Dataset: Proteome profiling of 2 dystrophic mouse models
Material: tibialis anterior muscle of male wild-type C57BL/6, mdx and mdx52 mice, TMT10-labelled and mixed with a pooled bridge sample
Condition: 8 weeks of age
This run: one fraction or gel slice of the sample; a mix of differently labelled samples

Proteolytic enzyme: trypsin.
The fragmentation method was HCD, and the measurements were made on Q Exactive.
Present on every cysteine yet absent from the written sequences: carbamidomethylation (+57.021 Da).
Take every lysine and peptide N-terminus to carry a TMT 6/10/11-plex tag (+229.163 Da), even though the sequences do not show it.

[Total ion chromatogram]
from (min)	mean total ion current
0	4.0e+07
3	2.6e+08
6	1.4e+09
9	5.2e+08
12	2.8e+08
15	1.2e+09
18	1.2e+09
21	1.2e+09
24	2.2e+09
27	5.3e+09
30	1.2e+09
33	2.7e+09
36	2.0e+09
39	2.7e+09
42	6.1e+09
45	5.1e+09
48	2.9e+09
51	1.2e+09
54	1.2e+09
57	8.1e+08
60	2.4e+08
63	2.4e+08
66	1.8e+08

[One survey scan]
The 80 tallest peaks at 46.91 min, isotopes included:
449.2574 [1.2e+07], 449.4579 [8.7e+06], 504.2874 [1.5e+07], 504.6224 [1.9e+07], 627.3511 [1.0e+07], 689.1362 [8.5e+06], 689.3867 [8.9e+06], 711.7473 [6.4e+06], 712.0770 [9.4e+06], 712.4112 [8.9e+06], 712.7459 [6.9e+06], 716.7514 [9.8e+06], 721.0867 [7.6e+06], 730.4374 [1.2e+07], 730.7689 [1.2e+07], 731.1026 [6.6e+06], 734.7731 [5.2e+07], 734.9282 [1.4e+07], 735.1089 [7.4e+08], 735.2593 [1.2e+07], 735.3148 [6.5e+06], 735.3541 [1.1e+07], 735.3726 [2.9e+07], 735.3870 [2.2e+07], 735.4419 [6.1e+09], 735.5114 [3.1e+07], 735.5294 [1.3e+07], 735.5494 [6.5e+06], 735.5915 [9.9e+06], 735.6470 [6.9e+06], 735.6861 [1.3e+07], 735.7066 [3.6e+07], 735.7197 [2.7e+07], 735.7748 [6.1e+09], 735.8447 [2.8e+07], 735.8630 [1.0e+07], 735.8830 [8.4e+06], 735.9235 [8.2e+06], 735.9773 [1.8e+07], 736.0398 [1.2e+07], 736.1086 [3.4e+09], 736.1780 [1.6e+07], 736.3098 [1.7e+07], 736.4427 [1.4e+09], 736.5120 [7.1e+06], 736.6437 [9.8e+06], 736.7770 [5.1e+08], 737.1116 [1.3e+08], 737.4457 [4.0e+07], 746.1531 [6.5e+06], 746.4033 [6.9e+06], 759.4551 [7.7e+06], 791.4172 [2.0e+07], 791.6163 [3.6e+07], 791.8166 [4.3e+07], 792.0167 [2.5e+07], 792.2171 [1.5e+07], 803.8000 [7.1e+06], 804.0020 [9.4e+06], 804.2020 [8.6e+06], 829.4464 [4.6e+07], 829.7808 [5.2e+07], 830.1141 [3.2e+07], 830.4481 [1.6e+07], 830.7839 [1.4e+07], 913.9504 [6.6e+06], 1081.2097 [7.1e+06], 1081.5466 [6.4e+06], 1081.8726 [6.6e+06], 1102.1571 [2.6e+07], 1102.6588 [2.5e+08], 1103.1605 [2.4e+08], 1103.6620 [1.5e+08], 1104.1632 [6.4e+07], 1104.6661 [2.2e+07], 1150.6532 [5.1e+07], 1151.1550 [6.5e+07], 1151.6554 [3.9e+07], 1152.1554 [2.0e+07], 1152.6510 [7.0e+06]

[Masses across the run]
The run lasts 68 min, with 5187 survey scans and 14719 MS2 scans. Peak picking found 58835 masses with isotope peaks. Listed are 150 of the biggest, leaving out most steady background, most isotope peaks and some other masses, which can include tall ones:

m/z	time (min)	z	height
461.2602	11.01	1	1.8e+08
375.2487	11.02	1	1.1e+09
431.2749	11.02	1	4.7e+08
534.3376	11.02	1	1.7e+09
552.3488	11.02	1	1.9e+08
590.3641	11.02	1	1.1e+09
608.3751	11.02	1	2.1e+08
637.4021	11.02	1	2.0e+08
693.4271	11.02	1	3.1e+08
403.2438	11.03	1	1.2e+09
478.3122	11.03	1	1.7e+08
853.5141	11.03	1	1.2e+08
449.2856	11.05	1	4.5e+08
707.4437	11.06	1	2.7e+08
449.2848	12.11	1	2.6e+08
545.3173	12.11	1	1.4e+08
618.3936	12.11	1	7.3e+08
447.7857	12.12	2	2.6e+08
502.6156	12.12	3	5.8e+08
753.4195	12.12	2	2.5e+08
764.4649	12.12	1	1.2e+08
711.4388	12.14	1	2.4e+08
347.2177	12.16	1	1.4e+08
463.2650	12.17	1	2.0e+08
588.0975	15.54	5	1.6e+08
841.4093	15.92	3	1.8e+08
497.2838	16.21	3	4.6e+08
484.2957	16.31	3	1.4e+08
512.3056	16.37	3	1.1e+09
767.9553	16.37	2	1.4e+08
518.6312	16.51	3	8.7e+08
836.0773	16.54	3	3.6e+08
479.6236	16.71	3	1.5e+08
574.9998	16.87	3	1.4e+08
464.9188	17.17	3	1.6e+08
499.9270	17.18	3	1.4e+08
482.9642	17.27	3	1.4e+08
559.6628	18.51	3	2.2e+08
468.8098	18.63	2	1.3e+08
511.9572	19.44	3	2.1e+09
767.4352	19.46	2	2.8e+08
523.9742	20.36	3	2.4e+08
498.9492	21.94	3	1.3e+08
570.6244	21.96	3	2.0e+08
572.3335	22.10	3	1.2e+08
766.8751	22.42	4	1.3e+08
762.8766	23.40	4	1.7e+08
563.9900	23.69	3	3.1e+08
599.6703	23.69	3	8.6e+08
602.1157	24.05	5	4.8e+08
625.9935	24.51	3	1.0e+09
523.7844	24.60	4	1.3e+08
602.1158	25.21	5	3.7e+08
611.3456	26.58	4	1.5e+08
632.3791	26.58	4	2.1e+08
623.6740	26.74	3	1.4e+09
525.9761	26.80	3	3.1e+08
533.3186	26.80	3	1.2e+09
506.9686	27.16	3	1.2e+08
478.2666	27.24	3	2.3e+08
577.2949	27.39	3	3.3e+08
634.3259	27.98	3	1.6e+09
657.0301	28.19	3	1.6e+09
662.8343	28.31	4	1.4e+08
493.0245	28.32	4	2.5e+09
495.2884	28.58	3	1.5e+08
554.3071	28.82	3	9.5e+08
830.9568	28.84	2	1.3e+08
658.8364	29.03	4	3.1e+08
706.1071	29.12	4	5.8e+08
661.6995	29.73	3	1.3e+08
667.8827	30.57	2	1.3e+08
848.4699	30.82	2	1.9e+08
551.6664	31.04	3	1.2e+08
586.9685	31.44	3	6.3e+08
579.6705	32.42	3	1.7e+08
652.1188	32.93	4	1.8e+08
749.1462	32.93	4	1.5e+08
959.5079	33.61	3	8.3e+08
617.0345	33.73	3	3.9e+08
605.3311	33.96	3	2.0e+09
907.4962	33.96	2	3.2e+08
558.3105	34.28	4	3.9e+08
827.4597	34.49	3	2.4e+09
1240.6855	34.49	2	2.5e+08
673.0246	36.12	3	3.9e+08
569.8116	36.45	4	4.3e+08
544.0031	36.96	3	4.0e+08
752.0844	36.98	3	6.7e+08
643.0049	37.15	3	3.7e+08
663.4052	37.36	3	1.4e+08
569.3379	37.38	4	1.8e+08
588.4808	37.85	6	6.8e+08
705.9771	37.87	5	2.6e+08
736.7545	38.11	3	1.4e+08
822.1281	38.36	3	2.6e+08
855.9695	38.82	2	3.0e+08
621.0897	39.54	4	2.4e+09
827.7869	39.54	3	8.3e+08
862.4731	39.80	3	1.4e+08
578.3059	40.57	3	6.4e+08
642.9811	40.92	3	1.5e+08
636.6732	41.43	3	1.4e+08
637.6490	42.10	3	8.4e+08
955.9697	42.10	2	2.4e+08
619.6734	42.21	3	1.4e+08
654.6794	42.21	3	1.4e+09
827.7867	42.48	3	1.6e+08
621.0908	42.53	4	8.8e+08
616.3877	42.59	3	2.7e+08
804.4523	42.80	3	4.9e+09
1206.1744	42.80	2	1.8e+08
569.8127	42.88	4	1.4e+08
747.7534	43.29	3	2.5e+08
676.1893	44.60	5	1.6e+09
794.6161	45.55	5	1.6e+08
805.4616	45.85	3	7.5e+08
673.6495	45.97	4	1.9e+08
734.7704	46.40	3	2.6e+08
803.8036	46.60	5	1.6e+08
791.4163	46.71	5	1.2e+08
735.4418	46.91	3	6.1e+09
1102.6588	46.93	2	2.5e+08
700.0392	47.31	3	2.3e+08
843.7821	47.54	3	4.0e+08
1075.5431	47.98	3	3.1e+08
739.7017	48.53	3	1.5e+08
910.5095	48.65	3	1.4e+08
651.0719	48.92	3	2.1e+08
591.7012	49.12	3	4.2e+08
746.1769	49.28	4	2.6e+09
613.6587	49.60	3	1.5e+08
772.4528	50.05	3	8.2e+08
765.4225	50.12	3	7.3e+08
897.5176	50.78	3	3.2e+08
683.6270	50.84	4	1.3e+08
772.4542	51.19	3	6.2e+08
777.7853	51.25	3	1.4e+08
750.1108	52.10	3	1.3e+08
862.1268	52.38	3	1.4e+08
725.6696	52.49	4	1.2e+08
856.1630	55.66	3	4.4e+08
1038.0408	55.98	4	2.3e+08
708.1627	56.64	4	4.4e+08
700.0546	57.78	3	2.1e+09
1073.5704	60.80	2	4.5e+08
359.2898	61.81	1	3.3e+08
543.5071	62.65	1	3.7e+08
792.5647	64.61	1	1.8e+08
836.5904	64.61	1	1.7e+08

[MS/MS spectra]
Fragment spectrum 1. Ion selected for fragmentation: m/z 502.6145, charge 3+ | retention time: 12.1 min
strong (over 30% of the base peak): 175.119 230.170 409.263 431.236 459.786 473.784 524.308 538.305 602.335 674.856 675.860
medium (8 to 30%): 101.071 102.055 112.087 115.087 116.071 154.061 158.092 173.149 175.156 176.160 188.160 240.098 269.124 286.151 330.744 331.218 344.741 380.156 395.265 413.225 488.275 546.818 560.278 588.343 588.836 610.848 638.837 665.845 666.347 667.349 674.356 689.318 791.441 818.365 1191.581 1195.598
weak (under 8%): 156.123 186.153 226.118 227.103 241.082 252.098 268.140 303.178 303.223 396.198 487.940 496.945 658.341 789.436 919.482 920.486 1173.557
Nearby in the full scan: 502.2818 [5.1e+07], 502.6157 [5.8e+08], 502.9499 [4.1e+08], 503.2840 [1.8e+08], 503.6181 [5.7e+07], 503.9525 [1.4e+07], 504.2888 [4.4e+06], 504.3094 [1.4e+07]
Candidate sequences:
1. TKEEEQQR, probability 0.99
From: Myosin-4 (Myh4, Q5SX39) (or a close relative)
Marked peaks: 101.071 is imm. Q; 102.055 is imm. E; 112.087 is imm. R-NH3; 158.092 is y1-NH3; 175.119 is y1; 230.170 is intact tag; 286.151 is y2-NH3; 303.178 is y2; 303.223 is a1; 331.218 is b1; 344.741 is b2^2; 409.263 is b3^2; 413.225 is y3-H2O; 431.236 is y3; 473.784 is b4^2; 496.945 is precursor-NH3^3; 538.305 is b5^2; 560.278 is y4; 602.335 is b6^2; 689.318 is y5; 818.365 is y6

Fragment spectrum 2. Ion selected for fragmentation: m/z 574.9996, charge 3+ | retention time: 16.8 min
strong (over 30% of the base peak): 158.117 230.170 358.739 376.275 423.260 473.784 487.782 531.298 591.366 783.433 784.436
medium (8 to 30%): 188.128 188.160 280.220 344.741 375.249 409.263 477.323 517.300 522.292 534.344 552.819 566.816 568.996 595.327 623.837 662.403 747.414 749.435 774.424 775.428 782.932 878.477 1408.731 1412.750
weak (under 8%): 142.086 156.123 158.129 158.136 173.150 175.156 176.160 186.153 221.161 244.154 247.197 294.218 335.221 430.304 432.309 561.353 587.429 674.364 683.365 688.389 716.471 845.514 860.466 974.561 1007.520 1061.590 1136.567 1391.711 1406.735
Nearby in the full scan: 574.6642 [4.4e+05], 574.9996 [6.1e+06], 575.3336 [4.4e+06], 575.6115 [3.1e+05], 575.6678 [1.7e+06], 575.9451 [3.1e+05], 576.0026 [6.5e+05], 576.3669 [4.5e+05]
Candidate sequences:
1. KEEESAGGTK, probability 0.99
From: NEDD8-conjugating enzyme Ubc12 (Ube2m, P61082)
Marked peaks: 230.170 is intact tag; 294.218 is b1^2; 358.739 is b2^2; 376.275 is y1; 423.260 is b3^2; 477.323 is y2; 487.782 is b4^2; 522.292 is b5-H2O^2; 531.298 is b5^2; 534.344 is y3; 566.816 is b6^2; 568.996 is precursor-H2O^3; 587.429 is b1; 591.366 is y4; 595.327 is b7^2; 623.837 is b8^2; 662.403 is y5; 674.364 is b9^2; 716.471 is b2; 749.435 is y6; 845.514 is b3; 860.466 is y7-H2O; 878.477 is y7; 974.561 is b4; 1007.520 is y8; 1061.590 is b5; 1136.567 is y9

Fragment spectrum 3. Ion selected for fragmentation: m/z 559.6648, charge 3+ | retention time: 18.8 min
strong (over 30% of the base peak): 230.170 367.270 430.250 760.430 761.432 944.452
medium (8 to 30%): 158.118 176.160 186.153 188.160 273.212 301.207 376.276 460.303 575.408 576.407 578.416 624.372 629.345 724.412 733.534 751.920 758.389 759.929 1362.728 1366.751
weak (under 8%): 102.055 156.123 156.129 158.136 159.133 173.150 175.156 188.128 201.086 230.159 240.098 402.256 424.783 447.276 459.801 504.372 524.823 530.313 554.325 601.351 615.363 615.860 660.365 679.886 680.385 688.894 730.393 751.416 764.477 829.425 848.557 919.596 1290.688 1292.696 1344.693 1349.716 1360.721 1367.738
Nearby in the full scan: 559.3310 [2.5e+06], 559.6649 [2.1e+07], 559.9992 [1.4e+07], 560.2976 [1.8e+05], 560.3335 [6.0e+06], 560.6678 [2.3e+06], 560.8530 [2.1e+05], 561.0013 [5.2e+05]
Candidate sequences:
1. AEQAEADKK, probability 0.99
From: Tropomyosin beta chain (Tpm2, P58774) (or a close relative)
Marked peaks: 102.055 is imm. E; 201.086 is int(AE); 230.170 is intact tag; 273.212 is a1; 301.207 is b1; 367.270 is y2^2; 376.276 is y1; 402.256 is a2; 424.783 is y3^2; 430.250 is b2; 460.303 is y4^2; 524.823 is y5^2; 530.313 is a3; 601.351 is a4; 615.363 is y7-H2O^2; 615.860 is y7-NH3^2; 624.372 is y7^2; 629.345 is b4; 679.886 is y8-H2O^2; 680.385 is y8-NH3^2; 688.894 is y8^2; 730.393 is a5; 733.534 is y2; 758.389 is b5; 829.425 is b6; 848.557 is y3; 919.596 is y4; 944.452 is b7

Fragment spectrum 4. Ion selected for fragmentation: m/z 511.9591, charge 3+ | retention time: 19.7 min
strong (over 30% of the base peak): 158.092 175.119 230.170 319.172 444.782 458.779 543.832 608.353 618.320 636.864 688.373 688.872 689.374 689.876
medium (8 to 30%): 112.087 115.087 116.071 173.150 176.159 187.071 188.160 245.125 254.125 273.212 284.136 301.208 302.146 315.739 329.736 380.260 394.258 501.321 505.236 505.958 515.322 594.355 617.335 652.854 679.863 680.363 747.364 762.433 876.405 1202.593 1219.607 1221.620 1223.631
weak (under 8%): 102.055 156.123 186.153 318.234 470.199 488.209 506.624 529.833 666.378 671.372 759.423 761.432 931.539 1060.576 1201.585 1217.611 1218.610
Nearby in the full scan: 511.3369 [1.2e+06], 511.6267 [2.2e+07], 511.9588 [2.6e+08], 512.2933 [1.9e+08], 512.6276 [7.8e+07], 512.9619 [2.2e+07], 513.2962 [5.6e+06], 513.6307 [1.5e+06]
Candidate sequences:
1. AKEELGEGSR, probability 0.99
From: Trimeric intracellular cation channel type A (Tmem38a, Q3TMP8)
Marked peaks: 102.055 is imm. E; 112.087 is imm. R-NH3; 158.092 is y1-NH3; 175.119 is y1; 187.071 is int(GE); 230.170 is intact tag; 245.125 is y2-NH3; 273.212 is a1; 301.208 is b1; 302.146 is y3-NH3; 319.172 is y3; 329.736 is b2^2; 394.258 is b3^2; 458.779 is b4^2; 488.209 is y5-NH3; 505.236 is y5; 505.958 is precursor-H2O^3; 515.322 is b5^2; 543.832 is b6^2; 608.353 is b7^2; 617.335 is y9^2; 618.320 is y6; 636.864 is b8^2; 671.372 is b9-H2O^2; 747.364 is y7; 876.405 is y8

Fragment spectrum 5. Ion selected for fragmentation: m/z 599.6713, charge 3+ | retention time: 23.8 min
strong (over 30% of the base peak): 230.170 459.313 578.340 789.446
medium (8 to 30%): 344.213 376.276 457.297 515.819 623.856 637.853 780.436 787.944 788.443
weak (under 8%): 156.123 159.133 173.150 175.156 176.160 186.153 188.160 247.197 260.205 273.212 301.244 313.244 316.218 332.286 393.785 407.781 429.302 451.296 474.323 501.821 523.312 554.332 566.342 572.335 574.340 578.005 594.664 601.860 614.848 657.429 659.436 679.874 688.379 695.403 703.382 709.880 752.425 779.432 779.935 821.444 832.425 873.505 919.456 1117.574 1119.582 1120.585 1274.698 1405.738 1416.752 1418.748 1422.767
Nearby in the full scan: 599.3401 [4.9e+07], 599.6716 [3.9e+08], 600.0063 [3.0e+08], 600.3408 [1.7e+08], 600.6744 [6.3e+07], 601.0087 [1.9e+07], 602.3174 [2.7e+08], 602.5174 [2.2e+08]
Candidate sequences:
1. NLKSEEDM[+15.9949]K, probability 0.99
From: Myoglobin (Mb, P04247)
Marked peaks: 230.170 is intact tag; 316.218 is a1; 344.213 is b1; 376.276 is y1; 407.781 is b3^2; 429.302 is a2; 451.296 is b4^2; 457.297 is b2; 459.313 is y2-CH4SO; 515.819 is b5^2; 523.312 is y2; 574.340 is y3-CH4SO; 578.340 is precursor-CH4SO^3; 637.853 is b7^2; 703.382 is y4-CH4SO; 832.425 is y5-CH4SO; 919.456 is y6-CH4SO; 1274.698 is b7

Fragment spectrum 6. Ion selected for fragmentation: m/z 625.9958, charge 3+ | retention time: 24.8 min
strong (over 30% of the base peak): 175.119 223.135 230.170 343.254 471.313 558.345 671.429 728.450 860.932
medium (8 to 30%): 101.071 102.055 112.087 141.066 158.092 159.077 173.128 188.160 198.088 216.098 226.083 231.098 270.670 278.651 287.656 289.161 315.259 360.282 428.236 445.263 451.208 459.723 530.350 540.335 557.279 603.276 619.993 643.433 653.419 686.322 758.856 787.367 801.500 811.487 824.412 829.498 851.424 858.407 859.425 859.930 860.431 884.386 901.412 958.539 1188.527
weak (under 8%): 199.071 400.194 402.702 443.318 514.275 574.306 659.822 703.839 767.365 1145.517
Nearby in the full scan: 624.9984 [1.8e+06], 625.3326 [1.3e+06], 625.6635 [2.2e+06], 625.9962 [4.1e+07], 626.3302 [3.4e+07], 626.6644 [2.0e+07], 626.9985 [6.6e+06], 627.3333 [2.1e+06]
Candidate sequences:
1. LQSIGTENTEENRR, probability 0.99
From: Fructose-bisphosphate aldolase A (Aldoa, P05064)
Marked peaks: 101.071 is imm. Q; 102.055 is imm. E; 112.087 is imm. R-NH3; 141.066 is int(GT-H2O); 158.092 is y1-NH3; 159.077 is int(GT); 175.119 is y1; 198.088 is int(QS-H2O); 216.098 is int(QS); 223.135 is y3^2; 230.170 is intact tag; 231.098 is int(TE); 278.651 is y4-H2O^2; 287.656 is y4^2; 315.259 is a1; 343.254 is b1; 400.194 is int(ENR); 402.702 is y6^2; 428.236 is y3-NH3; 443.318 is a2; 445.263 is y3; 451.208 is y7-NH3^2; 459.723 is y7^2; 471.313 is b2; 530.350 is a3; 540.335 is b3-H2O; 557.279 is y4-NH3; 558.345 is b3; 574.306 is y4; 603.276 is y10^2; 619.993 is precursor-H2O^3; 643.433 is a4; 653.419 is b4-H2O; 659.822 is y11^2; 671.429 is b4; 686.322 is y5-NH3; 728.450 is b5; 758.856 is y13-NH3^2; 767.365 is y13^2; 787.367 is y6-NH3; 801.500 is a6; 811.487 is b6-H2O; 829.498 is b6; 901.412 is y7-NH3; 958.539 is b7; 1188.527 is y10-NH3

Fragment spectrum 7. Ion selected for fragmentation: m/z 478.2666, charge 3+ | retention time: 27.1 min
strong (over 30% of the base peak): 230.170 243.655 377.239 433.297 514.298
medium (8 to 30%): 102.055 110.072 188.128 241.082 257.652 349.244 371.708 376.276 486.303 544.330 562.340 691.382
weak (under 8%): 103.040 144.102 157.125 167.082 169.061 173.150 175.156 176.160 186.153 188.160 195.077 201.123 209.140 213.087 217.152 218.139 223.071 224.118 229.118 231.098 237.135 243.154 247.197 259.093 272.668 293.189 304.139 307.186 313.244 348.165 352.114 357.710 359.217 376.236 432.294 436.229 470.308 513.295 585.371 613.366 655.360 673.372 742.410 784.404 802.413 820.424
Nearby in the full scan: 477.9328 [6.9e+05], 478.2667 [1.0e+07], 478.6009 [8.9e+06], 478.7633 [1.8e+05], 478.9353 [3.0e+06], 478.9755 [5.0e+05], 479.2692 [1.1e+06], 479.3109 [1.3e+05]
Candidate sequences:
1. FHVEEEGK, probability 0.99
From: Phosphoglycerate kinase 1 (Pgk1, P09411) (or a close relative)
Marked peaks: 102.055 is imm. E; 110.072 is imm. H; 201.123 is int(VE-CO); 209.140 is int(HV-CO); 217.152 is y2^2; 229.118 is int(VE); 230.170 is intact tag; 231.098 is int(EE-CO); 237.135 is int(HV); 241.082 is int(EE-H2O); 257.652 is b2^2; 259.093 is int(EE); 272.668 is y3-H2O^2; 307.186 is b3^2; 349.244 is a1; 371.708 is b4^2; 376.276 is y1; 377.239 is b1; 433.297 is y2; 436.229 is b5^2; 486.303 is a2; 514.298 is b2; 544.330 is y3-H2O; 562.340 is y3; 585.371 is a3; 613.366 is b3; 673.372 is y4-H2O; 691.382 is y4; 742.410 is b4; 802.413 is y5-H2O; 820.424 is y5

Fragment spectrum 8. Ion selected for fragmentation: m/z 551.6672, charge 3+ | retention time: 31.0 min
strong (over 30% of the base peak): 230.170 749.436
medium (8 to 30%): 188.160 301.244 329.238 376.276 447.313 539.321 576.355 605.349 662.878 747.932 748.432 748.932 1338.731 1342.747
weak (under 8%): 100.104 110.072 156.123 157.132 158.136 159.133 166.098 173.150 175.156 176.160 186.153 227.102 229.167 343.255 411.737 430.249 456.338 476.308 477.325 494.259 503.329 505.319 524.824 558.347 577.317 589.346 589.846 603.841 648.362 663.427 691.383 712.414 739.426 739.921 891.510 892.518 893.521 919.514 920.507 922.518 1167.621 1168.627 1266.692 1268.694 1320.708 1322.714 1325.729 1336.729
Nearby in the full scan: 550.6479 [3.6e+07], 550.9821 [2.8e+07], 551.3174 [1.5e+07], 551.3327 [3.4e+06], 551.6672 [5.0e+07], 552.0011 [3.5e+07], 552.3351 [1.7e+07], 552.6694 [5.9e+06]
Candidate sequences:
1. VFEKDEAK, probability 0.99
From: Titin (Ttn, A2ASS6)
Marked peaks: 230.170 is intact tag; 301.244 is a1; 329.238 is b1; 376.276 is y1; 447.313 is y2; 476.308 is b2; 524.824 is y5^2; 539.321 is b5^2; 558.347 is y3-H2O; 576.355 is y3; 589.346 is y6^2; 589.846 is y6^2 isotope; 603.841 is b6^2; 605.349 is b3; 662.878 is y7^2; 691.383 is y4

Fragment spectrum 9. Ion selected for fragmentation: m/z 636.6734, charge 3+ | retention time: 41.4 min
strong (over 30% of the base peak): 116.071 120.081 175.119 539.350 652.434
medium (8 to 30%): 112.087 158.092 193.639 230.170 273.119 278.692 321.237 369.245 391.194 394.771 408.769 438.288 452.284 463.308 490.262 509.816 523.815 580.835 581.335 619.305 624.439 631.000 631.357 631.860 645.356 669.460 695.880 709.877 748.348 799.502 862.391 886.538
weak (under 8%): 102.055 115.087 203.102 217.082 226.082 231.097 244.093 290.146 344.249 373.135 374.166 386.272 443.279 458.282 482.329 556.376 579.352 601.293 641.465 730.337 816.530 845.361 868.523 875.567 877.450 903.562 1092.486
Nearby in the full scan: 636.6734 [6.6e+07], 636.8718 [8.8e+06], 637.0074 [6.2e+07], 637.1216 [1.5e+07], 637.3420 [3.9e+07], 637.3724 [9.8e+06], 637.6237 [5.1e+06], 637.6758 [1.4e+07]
Candidate sequences:
1. RIGIFSE[+14.0157]NEEVTDR, probability 0.90
From: Sarcoplasmic/endoplasmic reticulum calcium ATPase 1 (Atp2a1, Q8R429)
Marked peaks: 102.055 is imm. E; 112.087 is imm. R-NH3; 120.081 is imm. F; 158.092 is y1-NH3; 175.119 is y1; 193.639 is b1^2; 203.102 is int(SE[+14.0157]-CO); 217.082 is int(TD); 226.082 is int(NE-H2O); 230.170 is intact tag; 231.097 is int(SE[+14.0157]); 244.093 is int(NE); 273.119 is y2-NH3; 278.692 is b3^2; 290.146 is y2; 373.135 is int(NEE); 374.166 is y3-NH3; 386.272 is b1; 391.194 is y3; 408.769 is b5^2; 443.279 is b6-H2O^2; 452.284 is b6^2; 482.329 is b2-NH3; 490.262 is y4; 523.815 is b7^2; 539.350 is b3-NH3; 556.376 is b3; 580.835 is b8^2; 581.335 is b8^2 isotope; 601.293 is y5-H2O; 619.305 is y5; 631.000 is precursor-NH3^3; 641.465 is a4; 645.356 is b9^2; 652.434 is b4-NH3; 669.460 is b4; 709.877 is b10^2; 730.337 is y6-H2O; 748.348 is y6; 799.502 is b5-NH3; 816.530 is b5; 845.361 is y7-NH3; 862.391 is y7; 875.567 is a6; 886.538 is b6-NH3; 903.562 is b6; 1092.486 is y9

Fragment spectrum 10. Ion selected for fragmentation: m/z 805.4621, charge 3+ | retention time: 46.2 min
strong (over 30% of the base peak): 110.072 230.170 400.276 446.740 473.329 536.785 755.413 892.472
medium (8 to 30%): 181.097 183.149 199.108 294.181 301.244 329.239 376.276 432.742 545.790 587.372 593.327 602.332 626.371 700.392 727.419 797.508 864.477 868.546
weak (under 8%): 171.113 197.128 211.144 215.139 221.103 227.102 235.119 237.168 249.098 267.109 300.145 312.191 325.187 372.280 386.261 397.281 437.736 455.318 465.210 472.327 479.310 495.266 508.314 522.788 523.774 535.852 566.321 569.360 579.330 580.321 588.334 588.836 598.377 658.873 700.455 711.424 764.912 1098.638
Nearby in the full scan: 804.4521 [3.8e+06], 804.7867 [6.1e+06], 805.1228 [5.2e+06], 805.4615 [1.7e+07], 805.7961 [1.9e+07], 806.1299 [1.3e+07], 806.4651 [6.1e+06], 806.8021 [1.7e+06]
Candidate sequences:
1. VAPEEHPTLLTEAPLNPK, probability 0.99
From: Actin, alpha skeletal muscle (Acta1, P68134) (or a close relative)
Marked peaks: 110.072 is imm. H; 171.113 is int(PT-CO); 181.097 is int(PT-H2O); 183.149 is int(PL-CO); 197.128 is int(TL-H2O); 199.108 is int(PT); 211.144 is int(PL); 215.139 is int(TL); 227.102 is int(PE); 230.170 is intact tag; 235.119 is int(HP); 237.168 is y2^2; 249.098 is int(EH-H2O); 267.109 is int(EH); 294.181 is int(PTL-H2O); 301.244 is a1; 312.191 is int(PTL); 325.187 is int(PLN); 329.239 is b1; 372.280 is a2; 376.276 is y1; 400.276 is b2; 437.736 is b6-H2O^2; 446.740 is b6^2; 455.318 is y2-H2O; 465.210 is int(EHPT); 473.329 is y2; 495.266 is b7^2; 536.785 is b8-H2O^2; 545.790 is b8^2; 569.360 is y3-H2O; 587.372 is y3; 593.327 is b9-H2O^2; 598.377 is a4; 602.332 is b9^2; 626.371 is b4; 658.873 is b10^2; 700.392 is b11-H2O^2; 700.455 is y4; 727.419 is a5; 755.413 is b5; 764.912 is b12-H2O^2; 797.508 is y5; 864.477 is a6; 868.546 is y6; 892.472 is b6; 1098.638 is y8

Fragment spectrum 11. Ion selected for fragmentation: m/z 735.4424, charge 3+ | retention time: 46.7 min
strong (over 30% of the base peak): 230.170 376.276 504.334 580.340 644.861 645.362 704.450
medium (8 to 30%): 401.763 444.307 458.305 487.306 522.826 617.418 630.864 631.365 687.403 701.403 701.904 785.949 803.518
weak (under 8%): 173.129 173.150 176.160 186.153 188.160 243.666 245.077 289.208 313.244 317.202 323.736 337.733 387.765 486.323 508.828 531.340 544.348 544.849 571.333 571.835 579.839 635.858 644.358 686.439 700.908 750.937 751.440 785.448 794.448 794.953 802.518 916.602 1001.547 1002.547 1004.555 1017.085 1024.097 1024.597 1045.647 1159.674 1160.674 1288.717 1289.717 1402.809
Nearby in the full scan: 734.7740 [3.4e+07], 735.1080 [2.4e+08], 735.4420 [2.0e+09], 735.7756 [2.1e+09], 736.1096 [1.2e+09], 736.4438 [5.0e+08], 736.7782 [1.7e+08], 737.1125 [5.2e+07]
Candidate sequences:
1. SKQLEDELVSLQK, probability 0.99
From: Tropomyosin alpha-1 chain (Tpm1, P58771)
Marked peaks: 230.170 is intact tag; 245.077 is int(ED); 289.208 is a1; 317.202 is b1; 337.733 is b2^2; 376.276 is y1; 401.763 is b3^2; 458.305 is b4^2; 486.323 is y2-H2O; 487.306 is y2-NH3; 504.334 is y2; 522.826 is b5^2; 571.333 is b6-H2O^2; 571.835 is b6-H2O^2 isotope; 580.340 is b6^2; 617.418 is y3; 635.858 is b7-H2O^2; 644.861 is b7^2; 645.362 is y9^2; 686.439 is y4-H2O; 701.403 is b8^2; 701.904 is y10^2; 704.450 is y4; 750.937 is b9^2; 751.440 is b9^2 isotope; 785.448 is b10-H2O^2; 785.949 is b10-H2O^2 isotope; 794.448 is b10^2; 802.518 is b3; 803.518 is y5; 916.602 is y6; 1045.647 is y7; 1159.674 is b6; 1160.674 is y8; 1288.717 is b7; 1289.717 is y9; 1402.809 is y10

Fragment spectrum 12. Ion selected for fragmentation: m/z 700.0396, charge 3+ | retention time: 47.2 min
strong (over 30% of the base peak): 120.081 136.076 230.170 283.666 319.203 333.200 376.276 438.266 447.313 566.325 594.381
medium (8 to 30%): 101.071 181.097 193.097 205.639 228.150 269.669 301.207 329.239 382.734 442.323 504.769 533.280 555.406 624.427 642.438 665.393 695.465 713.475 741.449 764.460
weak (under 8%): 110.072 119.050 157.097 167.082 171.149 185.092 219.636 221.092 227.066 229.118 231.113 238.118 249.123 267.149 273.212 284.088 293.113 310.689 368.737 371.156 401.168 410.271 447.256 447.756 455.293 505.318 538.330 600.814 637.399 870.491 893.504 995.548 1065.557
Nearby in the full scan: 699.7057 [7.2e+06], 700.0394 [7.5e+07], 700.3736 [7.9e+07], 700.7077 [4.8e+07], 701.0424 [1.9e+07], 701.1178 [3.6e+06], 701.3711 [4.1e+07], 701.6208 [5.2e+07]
Candidate sequences:
1. AHQVVEDGYEFFAK, probability 0.99
From: Serine/threonine-protein phosphatase PP1-alpha catalytic subunit (Ppp1ca, P62137) (or a close relative)
Marked peaks: 101.071 is imm. Q; 110.072 is imm. H; 120.081 is imm. F; 136.076 is imm. Y; 193.097 is int(GY-CO); 219.636 is b2^2; 221.092 is int(GY); 229.118 is int(VE); 230.170 is intact tag; 273.212 is a1; 283.666 is b3^2; 293.113 is int(YE); 301.207 is b1; 333.200 is b4^2; 376.276 is y1; 382.734 is b5^2; 401.168 is int(VEDG); 410.271 is a2; 438.266 is b2; 447.256 is b6^2; 447.313 is y2; 447.756 is b6^2 isotope; 504.769 is b7^2; 533.280 is b8^2; 538.330 is a3; 566.325 is b3; 594.381 is y3; 637.399 is a4; 665.393 is b4; 741.449 is y4; 764.460 is b5; 870.491 is y5; 893.504 is b6; 1065.557 is b8

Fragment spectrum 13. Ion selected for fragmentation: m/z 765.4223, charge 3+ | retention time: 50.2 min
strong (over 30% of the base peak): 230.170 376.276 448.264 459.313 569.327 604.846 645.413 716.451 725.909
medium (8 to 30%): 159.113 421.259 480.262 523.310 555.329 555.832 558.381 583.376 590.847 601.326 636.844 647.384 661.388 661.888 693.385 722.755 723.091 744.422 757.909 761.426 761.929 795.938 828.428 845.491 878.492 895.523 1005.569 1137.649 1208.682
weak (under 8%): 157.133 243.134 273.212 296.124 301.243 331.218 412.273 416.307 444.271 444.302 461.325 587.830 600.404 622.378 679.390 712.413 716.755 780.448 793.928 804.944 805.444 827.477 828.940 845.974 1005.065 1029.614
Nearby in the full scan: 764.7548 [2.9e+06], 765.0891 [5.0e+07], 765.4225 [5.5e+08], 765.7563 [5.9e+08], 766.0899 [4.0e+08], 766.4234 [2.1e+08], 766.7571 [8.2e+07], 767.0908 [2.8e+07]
Candidate sequences:
1. TIRPM[+15.9949]DIEAIEASVM[+15.9949]K, probability 0.99
From: Pyruvate dehydrogenase E1 component subunit beta, mitochondrial (Pdhb, Q9D051)
Marked peaks: 230.170 is intact tag; 331.218 is b1; 376.276 is y1; 416.307 is a2; 444.302 is b2; 459.313 is y2-CH4SO; 480.262 is b6^2; 523.310 is y2; 558.381 is y3-CH4SO; 583.376 is b3-NH3; 600.404 is b3; 601.326 is b8^2; 622.378 is y3; 636.844 is b9^2; 645.413 is y4-CH4SO; 693.385 is b10^2; 716.451 is y5-CH4SO; 757.909 is b11^2; 780.448 is y5; 828.428 is b13-NH3^2; 845.491 is y6-CH4SO; 895.523 is b6-CH4SO; 1029.614 is y8-CH4SO; 1137.649 is b8-CH4SO; 1208.682 is b9-CH4SO

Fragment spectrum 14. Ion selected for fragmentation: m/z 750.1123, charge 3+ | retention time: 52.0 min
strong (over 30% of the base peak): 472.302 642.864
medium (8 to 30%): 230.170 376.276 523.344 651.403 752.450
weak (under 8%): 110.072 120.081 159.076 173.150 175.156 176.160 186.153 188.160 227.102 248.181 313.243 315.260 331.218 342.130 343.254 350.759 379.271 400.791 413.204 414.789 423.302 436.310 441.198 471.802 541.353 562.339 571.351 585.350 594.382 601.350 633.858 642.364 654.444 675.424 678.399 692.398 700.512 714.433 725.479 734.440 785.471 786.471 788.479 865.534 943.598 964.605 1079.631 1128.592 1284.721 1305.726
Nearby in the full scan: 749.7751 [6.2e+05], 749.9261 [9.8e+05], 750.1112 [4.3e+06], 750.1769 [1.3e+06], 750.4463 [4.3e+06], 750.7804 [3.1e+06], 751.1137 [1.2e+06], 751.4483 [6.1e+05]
Candidate sequences:
1. LKGADPEDVITGAFK, probability 0.99
From: Myosin regulatory light chain 11 (Myl11, P97457)
Marked peaks: 120.081 is imm. F; 159.076 is int(TG); 227.102 is int(PE); 230.170 is intact tag; 315.260 is a1; 342.130 is int(DPE); 343.254 is b1; 350.759 is b2^2; 376.276 is y1; 379.271 is b3^2; 414.789 is b4^2; 441.198 is int(PEDV); 472.302 is b5^2; 523.344 is y2; 585.350 is b7^2; 594.382 is y3; 601.350 is int(KGAD); 633.858 is b8-H2O^2; 642.864 is b8^2; 651.403 is y4; 692.398 is b9^2; 700.512 is b2; 734.440 is y5-H2O; 752.450 is y5; 865.534 is y6; 943.598 is b5; 964.605 is y7; 1079.631 is y8; 1284.721 is b8; 1305.726 is y10

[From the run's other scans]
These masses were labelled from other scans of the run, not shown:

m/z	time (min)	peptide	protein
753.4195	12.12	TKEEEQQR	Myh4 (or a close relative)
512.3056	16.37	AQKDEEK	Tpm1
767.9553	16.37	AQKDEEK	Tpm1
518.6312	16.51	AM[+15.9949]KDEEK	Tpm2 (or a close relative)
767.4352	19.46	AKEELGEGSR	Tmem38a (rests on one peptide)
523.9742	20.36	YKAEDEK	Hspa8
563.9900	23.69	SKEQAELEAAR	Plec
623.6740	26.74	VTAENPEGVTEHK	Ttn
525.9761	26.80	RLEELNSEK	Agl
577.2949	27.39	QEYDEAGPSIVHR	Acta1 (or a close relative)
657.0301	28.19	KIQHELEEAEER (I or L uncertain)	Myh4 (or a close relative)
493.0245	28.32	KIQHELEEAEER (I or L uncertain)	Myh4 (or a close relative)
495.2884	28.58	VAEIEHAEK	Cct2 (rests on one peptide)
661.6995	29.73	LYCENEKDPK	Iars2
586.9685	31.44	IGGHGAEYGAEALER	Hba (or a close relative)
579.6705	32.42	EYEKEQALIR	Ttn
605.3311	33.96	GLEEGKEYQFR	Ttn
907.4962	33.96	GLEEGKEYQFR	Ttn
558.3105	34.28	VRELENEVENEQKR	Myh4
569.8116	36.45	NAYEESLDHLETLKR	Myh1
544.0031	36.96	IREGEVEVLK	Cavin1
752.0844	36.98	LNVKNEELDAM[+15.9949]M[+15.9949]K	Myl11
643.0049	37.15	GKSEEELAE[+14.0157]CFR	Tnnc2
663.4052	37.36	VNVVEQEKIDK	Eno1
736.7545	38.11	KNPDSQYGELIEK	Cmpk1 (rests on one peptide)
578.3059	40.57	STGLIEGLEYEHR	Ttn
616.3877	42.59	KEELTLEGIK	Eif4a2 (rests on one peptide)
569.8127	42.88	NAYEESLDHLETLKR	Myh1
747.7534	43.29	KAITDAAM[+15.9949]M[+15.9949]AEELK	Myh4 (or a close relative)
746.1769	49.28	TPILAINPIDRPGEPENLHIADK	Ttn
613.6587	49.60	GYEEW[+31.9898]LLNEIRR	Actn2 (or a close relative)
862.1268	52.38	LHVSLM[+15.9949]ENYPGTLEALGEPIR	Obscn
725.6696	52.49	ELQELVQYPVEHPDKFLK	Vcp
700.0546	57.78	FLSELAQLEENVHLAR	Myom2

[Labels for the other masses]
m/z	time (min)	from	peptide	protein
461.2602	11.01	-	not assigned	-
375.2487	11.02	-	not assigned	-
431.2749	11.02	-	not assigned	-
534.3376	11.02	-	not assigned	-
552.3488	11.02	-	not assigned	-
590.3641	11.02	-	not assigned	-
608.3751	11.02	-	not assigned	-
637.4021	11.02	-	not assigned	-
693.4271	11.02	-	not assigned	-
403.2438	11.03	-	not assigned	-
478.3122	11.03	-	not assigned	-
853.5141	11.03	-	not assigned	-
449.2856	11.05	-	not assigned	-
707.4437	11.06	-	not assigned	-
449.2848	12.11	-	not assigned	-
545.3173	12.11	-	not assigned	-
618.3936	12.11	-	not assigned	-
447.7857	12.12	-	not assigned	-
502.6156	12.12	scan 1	TKEEEQQR	Myh4 (or a close relative)
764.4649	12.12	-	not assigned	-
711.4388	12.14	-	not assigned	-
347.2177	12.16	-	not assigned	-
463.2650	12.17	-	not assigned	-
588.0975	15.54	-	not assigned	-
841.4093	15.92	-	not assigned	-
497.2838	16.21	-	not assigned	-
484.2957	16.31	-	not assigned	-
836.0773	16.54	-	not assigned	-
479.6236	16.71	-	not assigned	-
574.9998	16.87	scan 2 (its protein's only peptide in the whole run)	KEEESAGGTK	Ube2m (rests on one peptide)
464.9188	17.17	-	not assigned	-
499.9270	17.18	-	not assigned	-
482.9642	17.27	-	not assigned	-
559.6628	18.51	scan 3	AEQAEADKK	Tpm2 (or a close relative)
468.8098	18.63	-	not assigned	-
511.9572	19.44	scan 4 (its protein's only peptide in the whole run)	AKEELGEGSR	Tmem38a (rests on one peptide)
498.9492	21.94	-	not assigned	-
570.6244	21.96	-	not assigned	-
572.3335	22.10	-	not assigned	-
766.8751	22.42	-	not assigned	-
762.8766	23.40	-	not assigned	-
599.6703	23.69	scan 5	NLKSEEDM[+15.9949]K	Mb
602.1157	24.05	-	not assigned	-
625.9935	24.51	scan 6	LQSIGTENTEENRR	Aldoa
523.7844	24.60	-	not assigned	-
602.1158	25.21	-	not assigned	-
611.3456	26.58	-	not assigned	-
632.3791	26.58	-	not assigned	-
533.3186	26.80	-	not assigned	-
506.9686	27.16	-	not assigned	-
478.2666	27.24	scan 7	FHVEEEGK	Pgk1 (or a close relative)
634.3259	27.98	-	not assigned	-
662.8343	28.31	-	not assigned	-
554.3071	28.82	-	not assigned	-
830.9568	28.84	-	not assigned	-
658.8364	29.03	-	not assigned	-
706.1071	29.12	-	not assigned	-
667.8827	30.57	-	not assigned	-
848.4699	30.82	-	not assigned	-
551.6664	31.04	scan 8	VFEKDEAK	Ttn
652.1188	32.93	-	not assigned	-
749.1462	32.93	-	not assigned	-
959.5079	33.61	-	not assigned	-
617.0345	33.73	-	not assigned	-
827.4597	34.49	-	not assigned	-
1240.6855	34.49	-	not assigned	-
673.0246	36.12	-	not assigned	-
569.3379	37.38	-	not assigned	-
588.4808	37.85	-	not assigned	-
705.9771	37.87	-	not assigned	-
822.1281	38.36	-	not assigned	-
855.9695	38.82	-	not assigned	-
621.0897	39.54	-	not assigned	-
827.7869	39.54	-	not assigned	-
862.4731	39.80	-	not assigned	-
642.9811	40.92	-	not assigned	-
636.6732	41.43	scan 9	RIGIFSE[+14.0157]NEEVTDR	Atp2a1
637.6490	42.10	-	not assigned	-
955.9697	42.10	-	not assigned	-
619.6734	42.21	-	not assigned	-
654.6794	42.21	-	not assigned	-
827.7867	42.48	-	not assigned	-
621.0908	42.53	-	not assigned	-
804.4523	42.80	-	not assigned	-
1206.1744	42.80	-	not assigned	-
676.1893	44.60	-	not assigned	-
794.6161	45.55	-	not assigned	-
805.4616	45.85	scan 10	VAPEEHPTLLTEAPLNPK	Acta1 (or a close relative)
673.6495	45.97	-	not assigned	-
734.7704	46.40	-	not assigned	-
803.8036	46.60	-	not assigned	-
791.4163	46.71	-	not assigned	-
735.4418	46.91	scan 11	SKQLEDELVSLQK	Tpm1
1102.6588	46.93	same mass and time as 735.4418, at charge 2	SKQLEDELVSLQK	Tpm1
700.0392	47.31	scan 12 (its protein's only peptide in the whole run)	AHQVVEDGYEFFAK	Ppp1ca (or a close relative) (rests on one peptide)
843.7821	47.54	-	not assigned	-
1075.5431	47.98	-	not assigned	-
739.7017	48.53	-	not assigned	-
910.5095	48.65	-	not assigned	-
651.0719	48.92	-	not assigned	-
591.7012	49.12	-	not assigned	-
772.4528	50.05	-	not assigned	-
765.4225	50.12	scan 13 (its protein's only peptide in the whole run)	TIRPM[+15.9949]DIEAIEASVM[+15.9949]K	Pdhb (rests on one peptide)
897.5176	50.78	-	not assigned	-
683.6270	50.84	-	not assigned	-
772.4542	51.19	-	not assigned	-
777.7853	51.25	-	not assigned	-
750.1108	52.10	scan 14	LKGADPEDVITGAFK	Myl11
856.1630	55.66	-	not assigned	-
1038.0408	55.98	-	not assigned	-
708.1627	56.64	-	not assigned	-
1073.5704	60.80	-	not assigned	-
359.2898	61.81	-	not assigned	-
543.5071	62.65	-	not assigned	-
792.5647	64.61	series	likely an ethoxylated polymer, one of a series with steps of C2H4O	-
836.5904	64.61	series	likely an ethoxylated polymer, one of a series with steps of C2H4O	-

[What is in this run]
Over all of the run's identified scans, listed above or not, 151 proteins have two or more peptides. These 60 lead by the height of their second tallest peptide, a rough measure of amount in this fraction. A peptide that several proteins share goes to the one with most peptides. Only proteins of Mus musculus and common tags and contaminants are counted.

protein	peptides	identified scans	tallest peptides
Titin (Ttn, A2ASS6)	116	159	2.6e+09 2.0e+09 1.4e+09
Myosin-4 (Myh4, Q5SX39)	106	214	2.5e+09 5.8e+08 3.9e+08
Actin, alpha skeletal muscle (Acta1, P68134)	12	18	7.5e+08 3.3e+08 3.2e+07
Tropomyosin beta chain (Tpm2, P58774)	27	35	8.7e+08 2.2e+08 5.8e+07
Tropomyosin alpha-1 chain (Tpm1, P58771)	12	26	6.1e+09 1.4e+08 3.7e+07
Myosin regulatory light chain 11 (Myl11, P97457)	12	19	6.7e+08 1.3e+08 9.2e+07
Myosin-1 (Myh1, Q5SX40)	37	58	4.3e+08 9.8e+07 3.8e+07
Plectin (Plec, Q9QXS1)	14	19	3.1e+08 9.8e+07 5.6e+07
Creatine kinase M-type (Ckm, P07310)	15	31	1.5e+08 8.9e+07 8.0e+07
Tropomyosin alpha-4 chain (Tpm4, Q6IRU2)	2	3	5.9e+07 5.5e+07
Nebulin (Neb, A0A571BF58)	25	31	9.2e+07 5.2e+07 3.5e+07
Parvalbumin alpha (Pvalb, P32848)	4	8	7.2e+07 5.0e+07 6.2e+06
Myomesin 2 (Myom2, Q14BI5)	9	14	2.1e+09 4.1e+07 6.8e+06
Phosphoglycerate mutase 2 (Pgam2, O70250)	5	6	8.7e+07 3.3e+07 1.2e+07
Sarcoplasmic/endoplasmic reticulum calcium ATPase 1 (Atp2a1, Q8R429)	17	20	1.4e+08 2.9e+07 1.9e+07
Alpha-actinin-3 (Actn3, O88990)	17	18	3.8e+07 2.9e+07 1.4e+07
Alpha-actinin-2 (Actn2, Q9JI91)	8	10	1.5e+08 2.9e+07 7.1e+06
Myosin light chain 1/3, skeletal muscle isoform (Myl1, P05977)	12	13	3.0e+07 2.8e+07 1.7e+07
Calsequestrin-1 (Casq1, O09165)	7	13	3.0e+07 2.6e+07 2.3e+06
Moesin (Msn, P26041)	4	8	4.4e+07 2.4e+07 2.2e+06
Fructose-bisphosphate aldolase A (Aldoa, P05064)	14	18	1.0e+09 2.3e+07 1.5e+07
Collagen alpha-1(I) chain (Col1a1, P11087)	5	6	2.1e+07 2.1e+07 3.7e+06
Myomesin-1 (Myom1, Q62234)	8	12	8.2e+07 1.9e+07 4.7e+06
Obscurin (Obscn, A2AAJ9)	4	9	1.4e+08 1.9e+07 2.6e+06
Caveolae-associated protein 1 (Cavin1, O54724)	3	7	4.0e+08 1.7e+07 1.5e+07
MICOS complex subunit Mic19 (Chchd3, Q9CRB9)	2	3	2.8e+07 1.7e+07
Triosephosphate isomerase (Tpi1, P17751)	4	5	3.0e+07 1.6e+07 1.9e+06
Troponin C, skeletal muscle (Tnnc2, P20801)	5	10	3.7e+08 1.4e+07 3.0e+06
Pyruvate kinase PKM (Pkm, P52480)	8	8	2.5e+07 1.4e+07 4.7e+06
26S proteasome non-ATPase regulatory subunit 6 (Psmd6, Q99JI4)	2	3	1.8e+07 1.4e+07
Hemoglobin subunit alpha (Hba, P01942)	3	10	6.3e+08 1.3e+07 4.2e+06
Triadin (Trdn, E9Q9K5)	2	3	9.0e+07 1.1e+07
Glycogen phosphorylase, muscle form (Pygm, Q9WUB3)	13	13	1.0e+07 1.0e+07 9.2e+06
Myoglobin (Mb, P04247)	3	9	8.6e+08 9.9e+06 3.4e+06
2-oxoglutarate dehydrogenase complex component E1 (Ogdh, Q60597)	3	6	8.3e+07 9.7e+06 6.6e+05
Beta-taxilin (Txlnb, Q8VBT1)	4	4	1.1e+07 9.2e+06 1.6e+06
Glyceraldehyde-3-phosphate dehydrogenase (Gapdh, P16858)	6	8	1.1e+07 9.0e+06 4.8e+06
Beta-enolase (Eno3, P21550)	6	6	1.7e+07 8.9e+06 5.2e+06
AHNAK nucleoprotein (Ahnak, E9Q616)	2	2	7.3e+07 8.4e+06
NADH dehydrogenase [ubiquinone] flavoprotein 3, mitochondrial (Ndufv3, Q8BK30)	2	2	3.5e+07 8.1e+06
Nucleoside diphosphate kinase B (Nme2, Q01768)	3	4	1.7e+07 7.8e+06 1.5e+06
(E3-independent) E2 ubiquitin-conjugating enzyme UBE2O (Ube2o, Q6ZPJ3)	2	3	1.4e+07 7.8e+06
Myosin-2 (Myh2, G3UW82)	4	8	4.8e+08 7.4e+06 4.3e+06
Intermembrane lipid transfer protein VPS13C (Vps13c, Q8BX70)	2	2	1.7e+07 7.3e+06
Albumin (Alb, P07724)	14	14	8.2e+06 7.2e+06 5.1e+06
Actin, cytoplasmic 2 (Actg1, P63260) (or a close relative)	2	2	1.9e+07 6.8e+06
Desmin (Des, P31001)	7	10	2.8e+07 5.8e+06 1.9e+06
Myosin-3 (Myh3, P13541)	4	7	6.2e+06 5.4e+06 1.9e+06
Annexin A6 (Anxa6, P14824)	3	3	6.0e+06 5.3e+06 9.3e+05
Reticulon-4 (Rtn4, Q99P72)	2	3	1.3e+07 5.1e+06
Heat shock cognate 71 kDa protein (Hspa8, P63017)	3	4	2.4e+08 5.0e+06 1.9e+06
Myosin-binding protein C, slow-type (Mybpc1, Q6P6L5)	8	9	9.7e+07 4.8e+06 3.0e+06
Lamin-B2 (Lmnb2, P21619)	3	3	1.5e+07 4.4e+06 6.5e+05
LIM and calponin homology domains-containing protein 1 (Limch1, Q3UH68)	2	3	8.5e+06 4.4e+06
Troponin I, fast skeletal muscle (Tnni2, P13412)	6	7	1.1e+07 4.3e+06 3.0e+06
Keratin, type II cytoskeletal 1 (KRT1, P04264, Homo sapiens), a common contaminant	5	5	5.2e+07 4.3e+06 1.4e+06
Malate dehydrogenase, mitochondrial (Mdh2, P08249)	7	7	7.8e+06 4.0e+06 3.0e+06
ATP-dependent 6-phosphofructokinase, muscle type (Pfkm, P47857)	4	6	4.1e+06 4.0e+06 1.1e+06
Intermembrane lipid transfer protein VPS13A (Vps13a, Q5H8C4)	2	2	6.0e+06 4.0e+06
ATP synthase F(1) complex subunit alpha, mitochondrial (Atp5f1a, Q03265)	10	10	7.4e+06 3.9e+06 2.5e+06